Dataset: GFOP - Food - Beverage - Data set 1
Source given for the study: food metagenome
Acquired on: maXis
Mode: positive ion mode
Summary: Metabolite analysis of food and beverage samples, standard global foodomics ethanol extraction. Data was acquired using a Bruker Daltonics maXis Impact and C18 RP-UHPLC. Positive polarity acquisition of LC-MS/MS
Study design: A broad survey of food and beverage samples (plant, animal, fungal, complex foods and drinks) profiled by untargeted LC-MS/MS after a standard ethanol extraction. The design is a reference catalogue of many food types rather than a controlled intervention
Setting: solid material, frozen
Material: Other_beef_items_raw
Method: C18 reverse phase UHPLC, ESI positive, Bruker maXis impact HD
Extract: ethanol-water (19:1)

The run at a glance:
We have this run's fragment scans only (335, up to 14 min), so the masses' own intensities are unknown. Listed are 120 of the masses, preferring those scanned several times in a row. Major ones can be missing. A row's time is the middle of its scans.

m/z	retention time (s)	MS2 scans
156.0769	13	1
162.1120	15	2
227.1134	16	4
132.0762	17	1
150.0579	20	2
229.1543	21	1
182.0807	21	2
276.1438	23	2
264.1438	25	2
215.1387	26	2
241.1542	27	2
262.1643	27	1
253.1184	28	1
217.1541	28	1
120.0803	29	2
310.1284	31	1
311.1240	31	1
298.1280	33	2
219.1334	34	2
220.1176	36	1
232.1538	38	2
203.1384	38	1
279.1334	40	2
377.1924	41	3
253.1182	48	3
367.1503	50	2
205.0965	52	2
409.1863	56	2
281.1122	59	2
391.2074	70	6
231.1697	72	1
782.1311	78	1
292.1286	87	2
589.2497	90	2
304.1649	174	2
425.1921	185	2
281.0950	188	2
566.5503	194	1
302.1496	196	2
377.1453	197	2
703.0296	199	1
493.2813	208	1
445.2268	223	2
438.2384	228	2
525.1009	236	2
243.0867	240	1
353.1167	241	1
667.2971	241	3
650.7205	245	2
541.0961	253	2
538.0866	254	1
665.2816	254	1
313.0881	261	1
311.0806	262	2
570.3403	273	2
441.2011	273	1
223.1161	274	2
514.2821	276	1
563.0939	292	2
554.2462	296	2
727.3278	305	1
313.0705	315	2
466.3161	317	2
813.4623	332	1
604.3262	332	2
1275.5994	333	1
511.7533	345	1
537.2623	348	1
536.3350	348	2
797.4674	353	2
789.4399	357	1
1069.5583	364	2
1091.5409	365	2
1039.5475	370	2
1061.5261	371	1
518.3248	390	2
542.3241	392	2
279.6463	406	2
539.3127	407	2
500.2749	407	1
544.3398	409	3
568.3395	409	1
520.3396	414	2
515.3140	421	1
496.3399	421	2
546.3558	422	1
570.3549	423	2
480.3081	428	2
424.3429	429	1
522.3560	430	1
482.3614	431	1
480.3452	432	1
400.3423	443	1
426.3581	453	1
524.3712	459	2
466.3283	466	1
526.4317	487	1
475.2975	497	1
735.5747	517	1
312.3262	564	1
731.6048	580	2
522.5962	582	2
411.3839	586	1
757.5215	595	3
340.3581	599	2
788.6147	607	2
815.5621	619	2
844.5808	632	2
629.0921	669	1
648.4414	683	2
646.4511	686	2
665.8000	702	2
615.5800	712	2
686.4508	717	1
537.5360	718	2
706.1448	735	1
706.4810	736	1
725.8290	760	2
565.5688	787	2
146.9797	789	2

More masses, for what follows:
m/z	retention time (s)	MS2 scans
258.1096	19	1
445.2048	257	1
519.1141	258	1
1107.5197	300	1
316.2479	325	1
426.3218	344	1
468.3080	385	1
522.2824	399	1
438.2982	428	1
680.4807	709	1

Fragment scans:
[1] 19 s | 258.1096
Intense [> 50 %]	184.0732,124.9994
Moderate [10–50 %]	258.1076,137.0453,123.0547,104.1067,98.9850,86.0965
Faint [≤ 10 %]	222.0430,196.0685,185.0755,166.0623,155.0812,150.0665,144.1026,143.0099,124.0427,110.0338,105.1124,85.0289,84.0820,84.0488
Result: Fragment formulas: 184.0732 C5H15NO4P+, 166.0623 C5H13NO3P+, 124.9994 C2H6O4P+, 104.1067 C5H14NO+, 98.9850 H4O4P+, 86.0965 C5H12N+. [M+H]+ of C8H20NO6P. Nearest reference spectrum Glycero-3-phosphocholine, C[N+](C)(C)CCOP(=O)([O-])OCC(O)CO; the fit is partial, so an isomer is as likely. Belongs to Lipids and lipid-like molecules / Glycerophospholipids.

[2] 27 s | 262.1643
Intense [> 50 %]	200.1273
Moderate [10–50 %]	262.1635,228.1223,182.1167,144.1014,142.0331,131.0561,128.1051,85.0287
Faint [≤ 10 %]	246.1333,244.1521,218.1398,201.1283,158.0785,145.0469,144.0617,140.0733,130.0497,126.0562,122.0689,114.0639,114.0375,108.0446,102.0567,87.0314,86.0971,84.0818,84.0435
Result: Assigned ions: 200.1273 C10H18NO3+, 182.1167 C10H16NO2+, 85.0287 C4H5O2+. acylcarnitine; CAR 5:0;O; C12H23NO5; [M+H]+. Only the carbons, unsaturation and extra oxygens of the chain are known.

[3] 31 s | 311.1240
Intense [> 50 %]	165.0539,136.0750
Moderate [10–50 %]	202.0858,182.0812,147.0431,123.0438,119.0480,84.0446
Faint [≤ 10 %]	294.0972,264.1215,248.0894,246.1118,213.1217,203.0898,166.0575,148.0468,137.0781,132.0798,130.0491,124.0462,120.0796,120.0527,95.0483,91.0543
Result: Level 2: Glutamyltyrosine | C14H18N2O6 | [M+H]+ | NC(CCC(=O)NC(Cc1ccc(O)cc1)C(=O)O)C(=O)O. Class: Carboxylic acids and derivatives.

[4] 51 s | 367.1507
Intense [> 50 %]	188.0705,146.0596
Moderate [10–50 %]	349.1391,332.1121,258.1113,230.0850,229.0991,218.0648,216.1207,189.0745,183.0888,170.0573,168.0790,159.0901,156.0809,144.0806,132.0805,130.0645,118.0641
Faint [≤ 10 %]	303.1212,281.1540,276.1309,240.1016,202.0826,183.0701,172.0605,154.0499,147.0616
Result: Formula C17H22N2O7, ion [M+H]+. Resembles 1-beta-D-Glucopyranosyl-L-tryptophan (NC(Cc1cn(C2OC(CO)C(O)C(O)C2O)c2ccccc12)C(=O)O) but not peak for peak; possibly an isomer. Class: Nucleoside and nucleotide analogues.

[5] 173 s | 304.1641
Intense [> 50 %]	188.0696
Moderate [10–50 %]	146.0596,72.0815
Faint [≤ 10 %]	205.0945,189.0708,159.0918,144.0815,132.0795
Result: Peaks explained: 188.0696 C11H10NO2+, 146.0596 C9H8NO+. Tentative: Val-trp (C16H21N3O3, [M+H]+), CC(C)C(N)C(=O)NC(Cc1c[nH]c2ccccc12)C(=O)O, or a close isomer. Compound class: Organic acids and derivatives > Carboxylic acids and derivatives.

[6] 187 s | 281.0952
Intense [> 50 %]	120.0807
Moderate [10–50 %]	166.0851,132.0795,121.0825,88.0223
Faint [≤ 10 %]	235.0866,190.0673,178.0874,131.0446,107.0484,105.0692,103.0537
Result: Likely 3-phenyl-2-(1,3-thiazolidine-4-carbonylamino)propanoic acid, O=C(O)C(Cc1ccccc1)NC(=O)C1CSCN1 or a close isomer (C13H16N2O3S, [M+H]+). Class: Carboxylic acids and derivatives.

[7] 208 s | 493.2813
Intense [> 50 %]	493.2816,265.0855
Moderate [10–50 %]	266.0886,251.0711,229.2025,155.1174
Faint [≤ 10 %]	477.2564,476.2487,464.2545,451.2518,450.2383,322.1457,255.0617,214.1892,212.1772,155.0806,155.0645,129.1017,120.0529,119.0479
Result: Assigned ions: 265.0855 C17H13O3+, 229.2025 C11H25N4O+, 155.1174 C8H15N2O+. Tentatively O=C1C2c3cc(ccc3OC2c2ccc(O)cc2)C2CC(O)=NCCCN1CCCCNCCCN2 or a related isomer (C28H36N4O4, [M+H]+).
Chance of each structure for C28H36N4O4 [M+H]+:
- O=C1C2c3cc(ccc3OC2c2ccc(O)cc2)C2CC(O)=NCCCN1CCCCNCCCN2: 35%
- O=C1CC2NCCCNCCCCN(CCCN1)C(=O)C=Cc1ccc(O)c(c1)Oc1ccc2cc1: 12%
- O=C1CC2NCCCNCCCCN(CCCN1)C(=O)C1c3c(cccc32)OC1c1ccc(O)cc1: 11%
- O=C1CC2NCCCCNCCCN(CCCN1)C(=O)C1c3cc2ccc3OC1c1ccc(O)cc1: 6%
- other: 36%

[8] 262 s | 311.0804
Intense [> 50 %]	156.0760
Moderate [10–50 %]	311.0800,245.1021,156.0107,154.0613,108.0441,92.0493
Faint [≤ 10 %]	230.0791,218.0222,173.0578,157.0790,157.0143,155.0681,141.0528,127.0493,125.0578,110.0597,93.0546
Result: Peaks explained: 156.0760 C6H10N3O2+, 156.0107 C6H6NO2S+, 108.0441 C6H6NO+, 92.0493 C6H6N+. Likely Sulfadimethoxine, COc1cc(NS(=O)(=O)c2ccc(N)cc2)nc(OC)n1 (C12H14N4O4S, [M+H]+). Class: Benzene and substituted derivatives.
Chance of each structure for C12H14N4O4S [M+H]+:
- Sulfadimethoxine, COc1cc(NS(=O)(=O)c2ccc(N)cc2)nc(OC)n1: 79%
- sulphamoprine, COc1cc(OC)nc(NS(=O)(=O)c2ccc(N)cc2)n1: 9%
- Sulfadoxine, COc1ncnc(NS(=O)(=O)c2ccc(N)cc2)c1OC: 5%
- other: 7%

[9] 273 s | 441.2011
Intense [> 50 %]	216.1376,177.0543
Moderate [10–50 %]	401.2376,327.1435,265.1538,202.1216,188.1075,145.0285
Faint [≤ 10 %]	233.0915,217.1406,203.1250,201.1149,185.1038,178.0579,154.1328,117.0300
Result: Peaks explained: 265.1538 C14H21N2O3+, 216.1376 C14H18NO+, 202.1216 C13H16NO+, 188.1075 C12H14NO+, 177.0543 C10H9O3+, 145.0285 C9H5O2+. [M+H]+ of C24H28N2O6; best candidate, uncertain: Diferuloyl putrescine, COc1cc(C=CC(=O)NCCCCNC(=O)C=Cc2ccc(O)c(OC)c2)ccc1O. Class: Cinnamic acids and derivatives.
Chance of each structure for C24H28N2O6 [M+H]+:
- Diferuloyl putrescine, COc1cc(C=CC(=O)NCCCCNC(=O)C=Cc2ccc(O)c(OC)c2)ccc1O: 53%
- COc1cc(C=CC(=O)N(CCCCN)C(=O)C=Cc2ccc(O)c(OC)c2)ccc1O: 16%
- COc1cc(C=CC(=O)C(N)CCC(N)C(=O)C=Cc2ccc(O)c(OC)c2)ccc1O: 4%
- COc1cc(C=CC(=O)NCCC(O)CCNC(=O)C=Cc2ccc(O)cc2)ccc1O: 4%
- other: 23%

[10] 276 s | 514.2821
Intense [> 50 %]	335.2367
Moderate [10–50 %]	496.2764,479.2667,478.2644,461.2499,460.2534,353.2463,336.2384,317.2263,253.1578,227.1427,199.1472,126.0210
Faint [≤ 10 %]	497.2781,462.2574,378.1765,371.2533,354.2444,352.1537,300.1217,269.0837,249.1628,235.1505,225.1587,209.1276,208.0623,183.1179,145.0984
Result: Fragments: 460.2534 C26H38NO4S+, 353.2463 C24H33O2+, 335.2367 C24H31O+, 317.2263 C24H29+. [M+H]+ of C26H43NO7S; best candidate, uncertain: 7-oxo-taurodeoxycholate, CC(CCC(=O)NCCS(=O)(=O)O)C1CCC2C3C(=O)CC4CC(O)CCC4(C)C3CC(O)C12C. Class: Steroids and steroid derivatives.
Chance of each structure for C26H43NO7S [M+H]+:
- 7-oxo-taurodeoxycholate, CC(CCC(=O)NCCS(=O)(=O)O)C1CCC2C3C(=O)CC4CC(O)CCC4(C)C3CC(O)C12C: 69%
- other: 31%

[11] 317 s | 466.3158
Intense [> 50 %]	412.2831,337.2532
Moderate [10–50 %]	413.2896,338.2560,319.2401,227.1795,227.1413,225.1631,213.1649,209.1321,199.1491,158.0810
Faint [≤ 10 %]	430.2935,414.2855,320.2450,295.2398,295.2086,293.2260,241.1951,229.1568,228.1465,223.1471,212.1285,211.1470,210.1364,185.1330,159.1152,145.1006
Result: Formula C26H43NO6, ion [M+H]+. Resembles glycocholic acid (CC(CCC(=O)NCC(=O)O)C1CCC2C3C(O)CC4CC(O)CCC4(C)C3CC(O)C12C) but not peak for peak; possibly an isomer. Ambiguous: glycohyocholic acid (CC(CCC(=O)NCC(=O)O)C1CCC2C3C(O)C(O)C4CC(O)CCC4(C)C3CCC12C) fits too. Belongs to Steroids and steroid derivatives.

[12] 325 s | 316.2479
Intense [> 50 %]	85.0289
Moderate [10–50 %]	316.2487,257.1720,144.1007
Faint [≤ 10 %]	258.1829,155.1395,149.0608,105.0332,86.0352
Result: Peaks explained: 144.1007 C7H14NO2+, 105.0332 C7H5O+, 85.0289 C4H5O2+. acylcarnitine; CAR 10:0; C17H33NO4; [M+H]+.

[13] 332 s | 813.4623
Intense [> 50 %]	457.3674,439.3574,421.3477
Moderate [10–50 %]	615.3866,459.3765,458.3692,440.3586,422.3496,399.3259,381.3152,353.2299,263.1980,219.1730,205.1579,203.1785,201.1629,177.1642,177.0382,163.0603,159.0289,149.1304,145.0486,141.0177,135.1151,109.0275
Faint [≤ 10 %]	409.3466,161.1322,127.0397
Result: Peaks explained: 457.3674 C30H49O3+, 439.3574 C30H47O2+, 421.3477 C30H45O+. Tentatively Kudzusaponin SA1, CC1(C)CC2C3=CCC4C5(C)CCC(OC6OC(C(=O)O)C(O)C(O)C6OC6OC(CO)C(O)C(O)C6O)C(C)(CO)C5CCC4(C)C3(C)CCC2(C)C(O)C1O or a related isomer (C42H68O15, [M+H]+).
Chance of each structure for C42H68O15 [M+H]+:
- Kudzusaponin SA1, CC1(C)CC2C3=CCC4C5(C)CCC(OC6OC(C(=O)O)C(O)C(O)C6OC6OC(CO)C(O)C(O)C6O)C(C)(CO)C5CCC4(C)C3(C)CCC2(C)C(O)C1O: 35%
- CC1(CO)CCC2(CO)C(O)CC3(C)C(=CCC4C5(C)CCC(OC6OC(C(=O)O)C(O)C(OC7OC(CO)C(O)C(O)C7O)C6O)C(C)(C)C5CCC43C)C2C1: 4%
- CC1(CO)CC(O)C2(C)CCC3(C)C(=CCC4C5(C)CCC(OC6OC(C(=O)O)C(O)C(O)C6OC6OC(CO)C(O)C(O)C6O)C(C)(CO)C5CCC43C)C2C1: 4%
- other: 57%

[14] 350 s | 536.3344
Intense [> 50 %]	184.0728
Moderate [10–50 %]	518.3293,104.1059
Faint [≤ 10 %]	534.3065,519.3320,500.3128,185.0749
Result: Assigned ions: 184.0728 C5H15NO4P+, 104.1059 C5H14NO+. A weak lead: LPC 18:2;O, C26H50NO8P, [M+H]+.

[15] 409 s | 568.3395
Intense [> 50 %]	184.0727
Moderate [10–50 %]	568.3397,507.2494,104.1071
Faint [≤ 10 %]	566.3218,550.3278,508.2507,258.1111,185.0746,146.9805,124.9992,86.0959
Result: Fragments: 550.3278 C30H49NO6P+, 184.0727 C5H15NO4P+, 124.9992 C2H6O4P+, 104.1071 C5H14NO+, 86.0959 C5H12N+. Likely the lipid LPC 22:6 (C30H50NO7P, [M+H]+).

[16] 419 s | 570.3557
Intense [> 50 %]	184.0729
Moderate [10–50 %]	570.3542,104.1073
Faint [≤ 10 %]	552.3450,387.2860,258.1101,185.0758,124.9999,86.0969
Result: Peaks explained: 552.3450 C30H51NO6P+, 184.0729 C5H15NO4P+, 124.9999 C2H6O4P+, 104.1073 C5H14NO+. lysophosphatidylcholine; LPC 22:5; C30H52NO7P; [M+H]+.

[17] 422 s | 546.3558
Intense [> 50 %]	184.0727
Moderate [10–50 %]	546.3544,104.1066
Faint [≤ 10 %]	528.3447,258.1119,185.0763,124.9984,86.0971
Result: Peaks explained: 184.0727 C5H15NO4P+, 104.1066 C5H14NO+. Level 3: LPC 20:3 | C28H52NO7P | [M+H]+.

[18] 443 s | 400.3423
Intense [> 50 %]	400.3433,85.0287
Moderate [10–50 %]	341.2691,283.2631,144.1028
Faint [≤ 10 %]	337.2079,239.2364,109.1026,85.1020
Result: Assigned ions: 341.2691 C20H37O4+, 85.0287 C4H5O2+. CAR 16:0, C23H45NO4, [M+H]+; acylcarnitine by its class-specific fragments.

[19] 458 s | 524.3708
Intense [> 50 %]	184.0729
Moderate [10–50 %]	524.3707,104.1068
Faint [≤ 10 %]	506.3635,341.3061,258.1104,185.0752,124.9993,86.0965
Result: Fragments: 184.0729 C5H15NO4P+, 104.1068 C5H14NO+. Level 3: LPC 18:0 | C26H54NO7P | [M+H]+. The spectrum gives chain length, not branching or attachment site.

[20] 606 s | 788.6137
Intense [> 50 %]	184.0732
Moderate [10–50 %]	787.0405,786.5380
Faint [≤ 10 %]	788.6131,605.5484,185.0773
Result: Peaks explained: 605.5484 C39H73O4+, 184.0732 C5H15NO4P+. [M+H]+ of PC 36:1, C44H86NO8P (rule-based lipid annotation).

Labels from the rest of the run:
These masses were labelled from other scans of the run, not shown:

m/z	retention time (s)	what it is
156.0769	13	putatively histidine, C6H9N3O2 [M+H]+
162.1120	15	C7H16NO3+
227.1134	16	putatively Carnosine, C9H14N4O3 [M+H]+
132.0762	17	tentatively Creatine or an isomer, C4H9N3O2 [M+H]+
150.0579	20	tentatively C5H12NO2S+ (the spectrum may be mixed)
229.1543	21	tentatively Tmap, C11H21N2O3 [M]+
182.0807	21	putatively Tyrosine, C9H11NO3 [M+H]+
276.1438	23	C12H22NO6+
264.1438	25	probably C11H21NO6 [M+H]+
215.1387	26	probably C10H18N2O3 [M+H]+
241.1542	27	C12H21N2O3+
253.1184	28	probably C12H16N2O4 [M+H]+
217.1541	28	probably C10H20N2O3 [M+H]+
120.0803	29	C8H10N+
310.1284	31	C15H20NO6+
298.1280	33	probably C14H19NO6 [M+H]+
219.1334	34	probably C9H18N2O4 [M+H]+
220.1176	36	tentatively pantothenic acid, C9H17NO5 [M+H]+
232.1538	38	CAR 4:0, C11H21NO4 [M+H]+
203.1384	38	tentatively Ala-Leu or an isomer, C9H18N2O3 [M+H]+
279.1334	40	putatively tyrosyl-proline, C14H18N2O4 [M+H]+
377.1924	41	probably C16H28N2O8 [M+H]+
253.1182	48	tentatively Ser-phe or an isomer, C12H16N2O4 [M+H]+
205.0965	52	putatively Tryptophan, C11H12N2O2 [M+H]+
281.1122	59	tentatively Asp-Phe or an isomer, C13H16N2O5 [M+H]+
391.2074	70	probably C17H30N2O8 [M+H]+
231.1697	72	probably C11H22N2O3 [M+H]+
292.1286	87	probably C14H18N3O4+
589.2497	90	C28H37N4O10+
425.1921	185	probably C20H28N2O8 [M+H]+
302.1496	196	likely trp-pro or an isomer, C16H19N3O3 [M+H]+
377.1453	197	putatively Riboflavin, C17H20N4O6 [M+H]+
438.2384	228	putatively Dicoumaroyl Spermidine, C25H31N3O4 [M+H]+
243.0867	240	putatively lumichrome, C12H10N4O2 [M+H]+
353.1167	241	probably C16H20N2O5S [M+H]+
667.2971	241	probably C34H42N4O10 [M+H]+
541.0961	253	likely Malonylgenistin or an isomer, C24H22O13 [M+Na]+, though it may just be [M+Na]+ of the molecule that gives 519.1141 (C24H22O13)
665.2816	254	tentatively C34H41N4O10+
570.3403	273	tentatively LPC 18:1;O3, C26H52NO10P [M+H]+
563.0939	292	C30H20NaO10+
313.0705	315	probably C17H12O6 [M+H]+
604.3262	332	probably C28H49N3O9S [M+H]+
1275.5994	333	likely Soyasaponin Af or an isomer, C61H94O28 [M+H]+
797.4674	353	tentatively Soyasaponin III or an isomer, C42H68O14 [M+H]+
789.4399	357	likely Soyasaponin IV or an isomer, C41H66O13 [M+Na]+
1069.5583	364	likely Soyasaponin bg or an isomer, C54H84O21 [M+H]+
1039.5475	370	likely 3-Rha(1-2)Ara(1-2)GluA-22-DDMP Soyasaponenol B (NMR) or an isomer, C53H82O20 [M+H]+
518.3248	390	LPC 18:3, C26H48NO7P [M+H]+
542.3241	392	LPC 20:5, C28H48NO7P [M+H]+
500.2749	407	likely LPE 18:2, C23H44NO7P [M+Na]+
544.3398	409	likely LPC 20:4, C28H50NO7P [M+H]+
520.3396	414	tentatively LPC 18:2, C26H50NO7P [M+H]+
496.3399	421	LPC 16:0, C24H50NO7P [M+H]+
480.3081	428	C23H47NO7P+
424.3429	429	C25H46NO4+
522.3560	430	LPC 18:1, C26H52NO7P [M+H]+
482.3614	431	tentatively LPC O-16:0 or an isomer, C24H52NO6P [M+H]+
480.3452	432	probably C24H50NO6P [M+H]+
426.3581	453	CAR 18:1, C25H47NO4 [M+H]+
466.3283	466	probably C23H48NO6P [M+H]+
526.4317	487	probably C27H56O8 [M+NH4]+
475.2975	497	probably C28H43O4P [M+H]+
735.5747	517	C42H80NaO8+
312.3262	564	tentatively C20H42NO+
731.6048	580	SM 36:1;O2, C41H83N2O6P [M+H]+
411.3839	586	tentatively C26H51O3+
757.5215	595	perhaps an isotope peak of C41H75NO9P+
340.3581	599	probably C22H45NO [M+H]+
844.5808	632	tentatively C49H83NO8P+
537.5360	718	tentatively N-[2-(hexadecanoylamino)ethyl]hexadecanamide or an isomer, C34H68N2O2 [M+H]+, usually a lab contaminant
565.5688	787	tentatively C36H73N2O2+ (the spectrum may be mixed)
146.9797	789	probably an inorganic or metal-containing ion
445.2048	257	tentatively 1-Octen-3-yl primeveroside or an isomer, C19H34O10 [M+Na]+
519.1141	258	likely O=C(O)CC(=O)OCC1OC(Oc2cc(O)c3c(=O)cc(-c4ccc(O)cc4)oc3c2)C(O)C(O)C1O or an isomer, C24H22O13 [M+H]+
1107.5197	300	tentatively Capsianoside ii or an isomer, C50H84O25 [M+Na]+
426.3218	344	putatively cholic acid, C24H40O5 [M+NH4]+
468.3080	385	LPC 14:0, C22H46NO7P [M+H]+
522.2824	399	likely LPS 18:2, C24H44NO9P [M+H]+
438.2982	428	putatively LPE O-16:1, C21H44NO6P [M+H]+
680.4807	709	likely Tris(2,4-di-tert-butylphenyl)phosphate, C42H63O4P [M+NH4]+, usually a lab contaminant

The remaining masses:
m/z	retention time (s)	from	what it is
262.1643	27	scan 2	CAR 5:0;O, C12H23NO5 [M+H]+
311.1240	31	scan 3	putatively Glutamyltyrosine, C14H18N2O6 [M+H]+
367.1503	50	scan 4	tentatively 1-beta-D-Glucopyranosyl-L-tryptophan or an isomer, C17H22N2O7 [M+H]+
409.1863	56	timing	probably [2M+H]+ of the molecule that gives 205.0965 (putatively Tryptophan)
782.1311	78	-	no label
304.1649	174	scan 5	tentatively Val-trp or an isomer, C16H21N3O3 [M+H]+
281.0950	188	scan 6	likely 3-phenyl-2-(1,3-thiazolidine-4-carbonylamino)propanoic acid or an isomer, C13H16N2O3S [M+H]+
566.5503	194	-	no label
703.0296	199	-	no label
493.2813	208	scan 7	tentatively O=C1C2c3cc(ccc3OC2c2ccc(O)cc2)C2CC(O)=NCCCN1CCCCNCCCN2 or an isomer, C28H36N4O4 [M+H]+
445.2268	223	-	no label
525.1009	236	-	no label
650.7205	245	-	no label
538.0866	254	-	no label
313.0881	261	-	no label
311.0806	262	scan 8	likely Sulfadimethoxine, C12H14N4O4S [M+H]+, often an added standard
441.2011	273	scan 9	tentatively Diferuloyl putrescine, C24H28N2O6 [M+H]+
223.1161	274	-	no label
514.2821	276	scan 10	tentatively 7-oxo-taurodeoxycholate, C26H43NO7S [M+H]+
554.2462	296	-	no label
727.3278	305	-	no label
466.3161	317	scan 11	tentatively glycocholic acid or an isomer, C26H43NO6 [M+H]+
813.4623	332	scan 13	tentatively Kudzusaponin SA1 or an isomer, C42H68O15 [M+H]+
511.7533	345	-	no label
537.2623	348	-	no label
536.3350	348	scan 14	tentatively LPC 18:2;O, C26H50NO8P [M+H]+
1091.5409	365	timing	probably [M+Na]+ of the molecule that gives 1069.5583 (likely Soyasaponin bg or an isomer)
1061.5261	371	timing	probably [M+Na]+ of the molecule that gives 1039.5475 (C53H82O20)
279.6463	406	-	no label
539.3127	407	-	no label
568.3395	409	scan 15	likely LPC 22:6, C30H50NO7P [M+H]+
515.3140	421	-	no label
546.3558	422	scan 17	LPC 20:3, C28H52NO7P [M+H]+
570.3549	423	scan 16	LPC 22:5, C30H52NO7P [M+H]+
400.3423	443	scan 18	CAR 16:0, C23H45NO4 [M+H]+
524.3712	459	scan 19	LPC 18:0, C26H54NO7P [M+H]+
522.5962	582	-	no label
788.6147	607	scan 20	PC 36:1, C44H86NO8P [M+H]+
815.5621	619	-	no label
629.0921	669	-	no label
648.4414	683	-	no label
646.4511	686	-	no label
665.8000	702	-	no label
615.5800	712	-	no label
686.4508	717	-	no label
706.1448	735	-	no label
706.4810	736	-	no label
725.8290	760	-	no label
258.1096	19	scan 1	tentatively Glycero-3-phosphocholine or an isomer, C8H20NO6P [M+H]+
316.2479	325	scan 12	CAR 10:0, C17H33NO4 [M+H]+

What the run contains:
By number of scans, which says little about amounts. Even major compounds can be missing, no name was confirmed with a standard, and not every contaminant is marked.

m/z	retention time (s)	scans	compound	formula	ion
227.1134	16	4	putatively Carnosine	C9H14N4O3	[M+H]+
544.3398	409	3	likely LPC 20:4	C28H50NO7P	[M+H]+
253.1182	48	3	tentatively Ser-phe or an isomer	C12H16N2O4	[M+H]+
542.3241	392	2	LPC 20:5	C28H48NO7P	[M+H]+
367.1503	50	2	tentatively 1-beta-D-Glucopyranosyl-L-tryptophan or an isomer	C17H22N2O7	[M+H]+
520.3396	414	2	tentatively LPC 18:2	C26H50NO7P	[M+H]+
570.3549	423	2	LPC 22:5	C30H52NO7P	[M+H]+
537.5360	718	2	tentatively N-[2-(hexadecanoylamino)ethyl]hexadecanamide or an isomer, usually a lab contaminant	C34H68N2O2	[M+H]+
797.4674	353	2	tentatively Soyasaponin III or an isomer	C42H68O14	[M+H]+
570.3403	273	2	tentatively LPC 18:1;O3	C26H52NO10P	[M+H]+
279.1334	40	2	putatively tyrosyl-proline	C14H18N2O4	[M+H]+
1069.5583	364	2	likely Soyasaponin bg or an isomer	C54H84O21	[M+H]+
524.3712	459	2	LPC 18:0	C26H54NO7P	[M+H]+
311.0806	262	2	likely Sulfadimethoxine, often an added standard	C12H14N4O4S	[M+H]+
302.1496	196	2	likely trp-pro or an isomer	C16H19N3O3	[M+H]+
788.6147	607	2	PC 36:1	C44H86NO8P	[M+H]+
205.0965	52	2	putatively Tryptophan	C11H12N2O2	[M+H]+
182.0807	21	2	putatively Tyrosine	C9H11NO3	[M+H]+
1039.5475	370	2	likely 3-Rha(1-2)Ara(1-2)GluA-22-DDMP Soyasaponenol B (NMR) or an isomer	C53H82O20	[M+H]+
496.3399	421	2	LPC 16:0	C24H50NO7P	[M+H]+
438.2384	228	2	putatively Dicoumaroyl Spermidine	C25H31N3O4	[M+H]+
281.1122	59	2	tentatively Asp-Phe or an isomer	C13H16N2O5	[M+H]+
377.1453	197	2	putatively Riboflavin	C17H20N4O6	[M+H]+
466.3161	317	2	tentatively glycocholic acid or an isomer	C26H43NO6	[M+H]+
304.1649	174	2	tentatively Val-trp or an isomer	C16H21N3O3	[M+H]+
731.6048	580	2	SM 36:1;O2	C41H83N2O6P	[M+H]+
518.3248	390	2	LPC 18:3	C26H48NO7P	[M+H]+
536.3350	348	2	tentatively LPC 18:2;O	C26H50NO8P	[M+H]+
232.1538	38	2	CAR 4:0	C11H21NO4	[M+H]+
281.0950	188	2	likely 3-phenyl-2-(1,3-thiazolidine-4-carbonylamino)propanoic acid or an isomer	C13H16N2O3S	[M+H]+
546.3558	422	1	LPC 20:3	C28H52NO7P	[M+H]+
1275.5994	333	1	likely Soyasaponin Af or an isomer	C61H94O28	[M+H]+
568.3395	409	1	likely LPC 22:6	C30H50NO7P	[M+H]+
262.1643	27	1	CAR 5:0;O	C12H23NO5	[M+H]+
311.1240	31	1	putatively Glutamyltyrosine	C14H18N2O6	[M+H]+
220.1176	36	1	tentatively pantothenic acid	C9H17NO5	[M+H]+
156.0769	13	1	putatively histidine	C6H9N3O2	[M+H]+
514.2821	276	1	tentatively 7-oxo-taurodeoxycholate	C26H43NO7S	[M+H]+
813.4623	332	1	tentatively Kudzusaponin SA1 or an isomer	C42H68O15	[M+H]+
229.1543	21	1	tentatively Tmap	C11H21N2O3	[M]+
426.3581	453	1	CAR 18:1	C25H47NO4	[M+H]+
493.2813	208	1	tentatively O=C1C2c3cc(ccc3OC2c2ccc(O)cc2)C2CC(O)=NCCCN1CCCCNCCCN2 or an isomer	C28H36N4O4	[M+H]+
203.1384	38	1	tentatively Ala-Leu or an isomer	C9H18N2O3	[M+H]+
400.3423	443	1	CAR 16:0	C23H45NO4	[M+H]+
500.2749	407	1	likely LPE 18:2	C23H44NO7P	[M+Na]+
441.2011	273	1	tentatively Diferuloyl putrescine	C24H28N2O6	[M+H]+
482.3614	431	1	tentatively LPC O-16:0 or an isomer	C24H52NO6P	[M+H]+
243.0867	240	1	putatively lumichrome	C12H10N4O2	[M+H]+
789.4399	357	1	likely Soyasaponin IV or an isomer	C41H66O13	[M+Na]+
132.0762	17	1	tentatively Creatine or an isomer	C4H9N3O2	[M+H]+
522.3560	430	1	LPC 18:1	C26H52NO7P	[M+H]+
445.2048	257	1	tentatively 1-Octen-3-yl primeveroside or an isomer	C19H34O10	[M+Na]+
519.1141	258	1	likely O=C(O)CC(=O)OCC1OC(Oc2cc(O)c3c(=O)cc(-c4ccc(O)cc4)oc3c2)C(O)C(O)C1O or an isomer	C24H22O13	[M+H]+
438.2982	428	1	putatively LPE O-16:1	C21H44NO6P	[M+H]+
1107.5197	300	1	tentatively Capsianoside ii or an isomer	C50H84O25	[M+Na]+
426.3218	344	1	putatively cholic acid	C24H40O5	[M+NH4]+
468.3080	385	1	LPC 14:0	C22H46NO7P	[M+H]+
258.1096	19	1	tentatively Glycero-3-phosphocholine or an isomer	C8H20NO6P	[M+H]+
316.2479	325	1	CAR 10:0	C17H33NO4	[M+H]+
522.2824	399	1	likely LPS 18:2	C24H44NO9P	[M+H]+
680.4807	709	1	likely Tris(2,4-di-tert-butylphenyl)phosphate, usually a lab contaminant	C42H63O4P	[M+NH4]+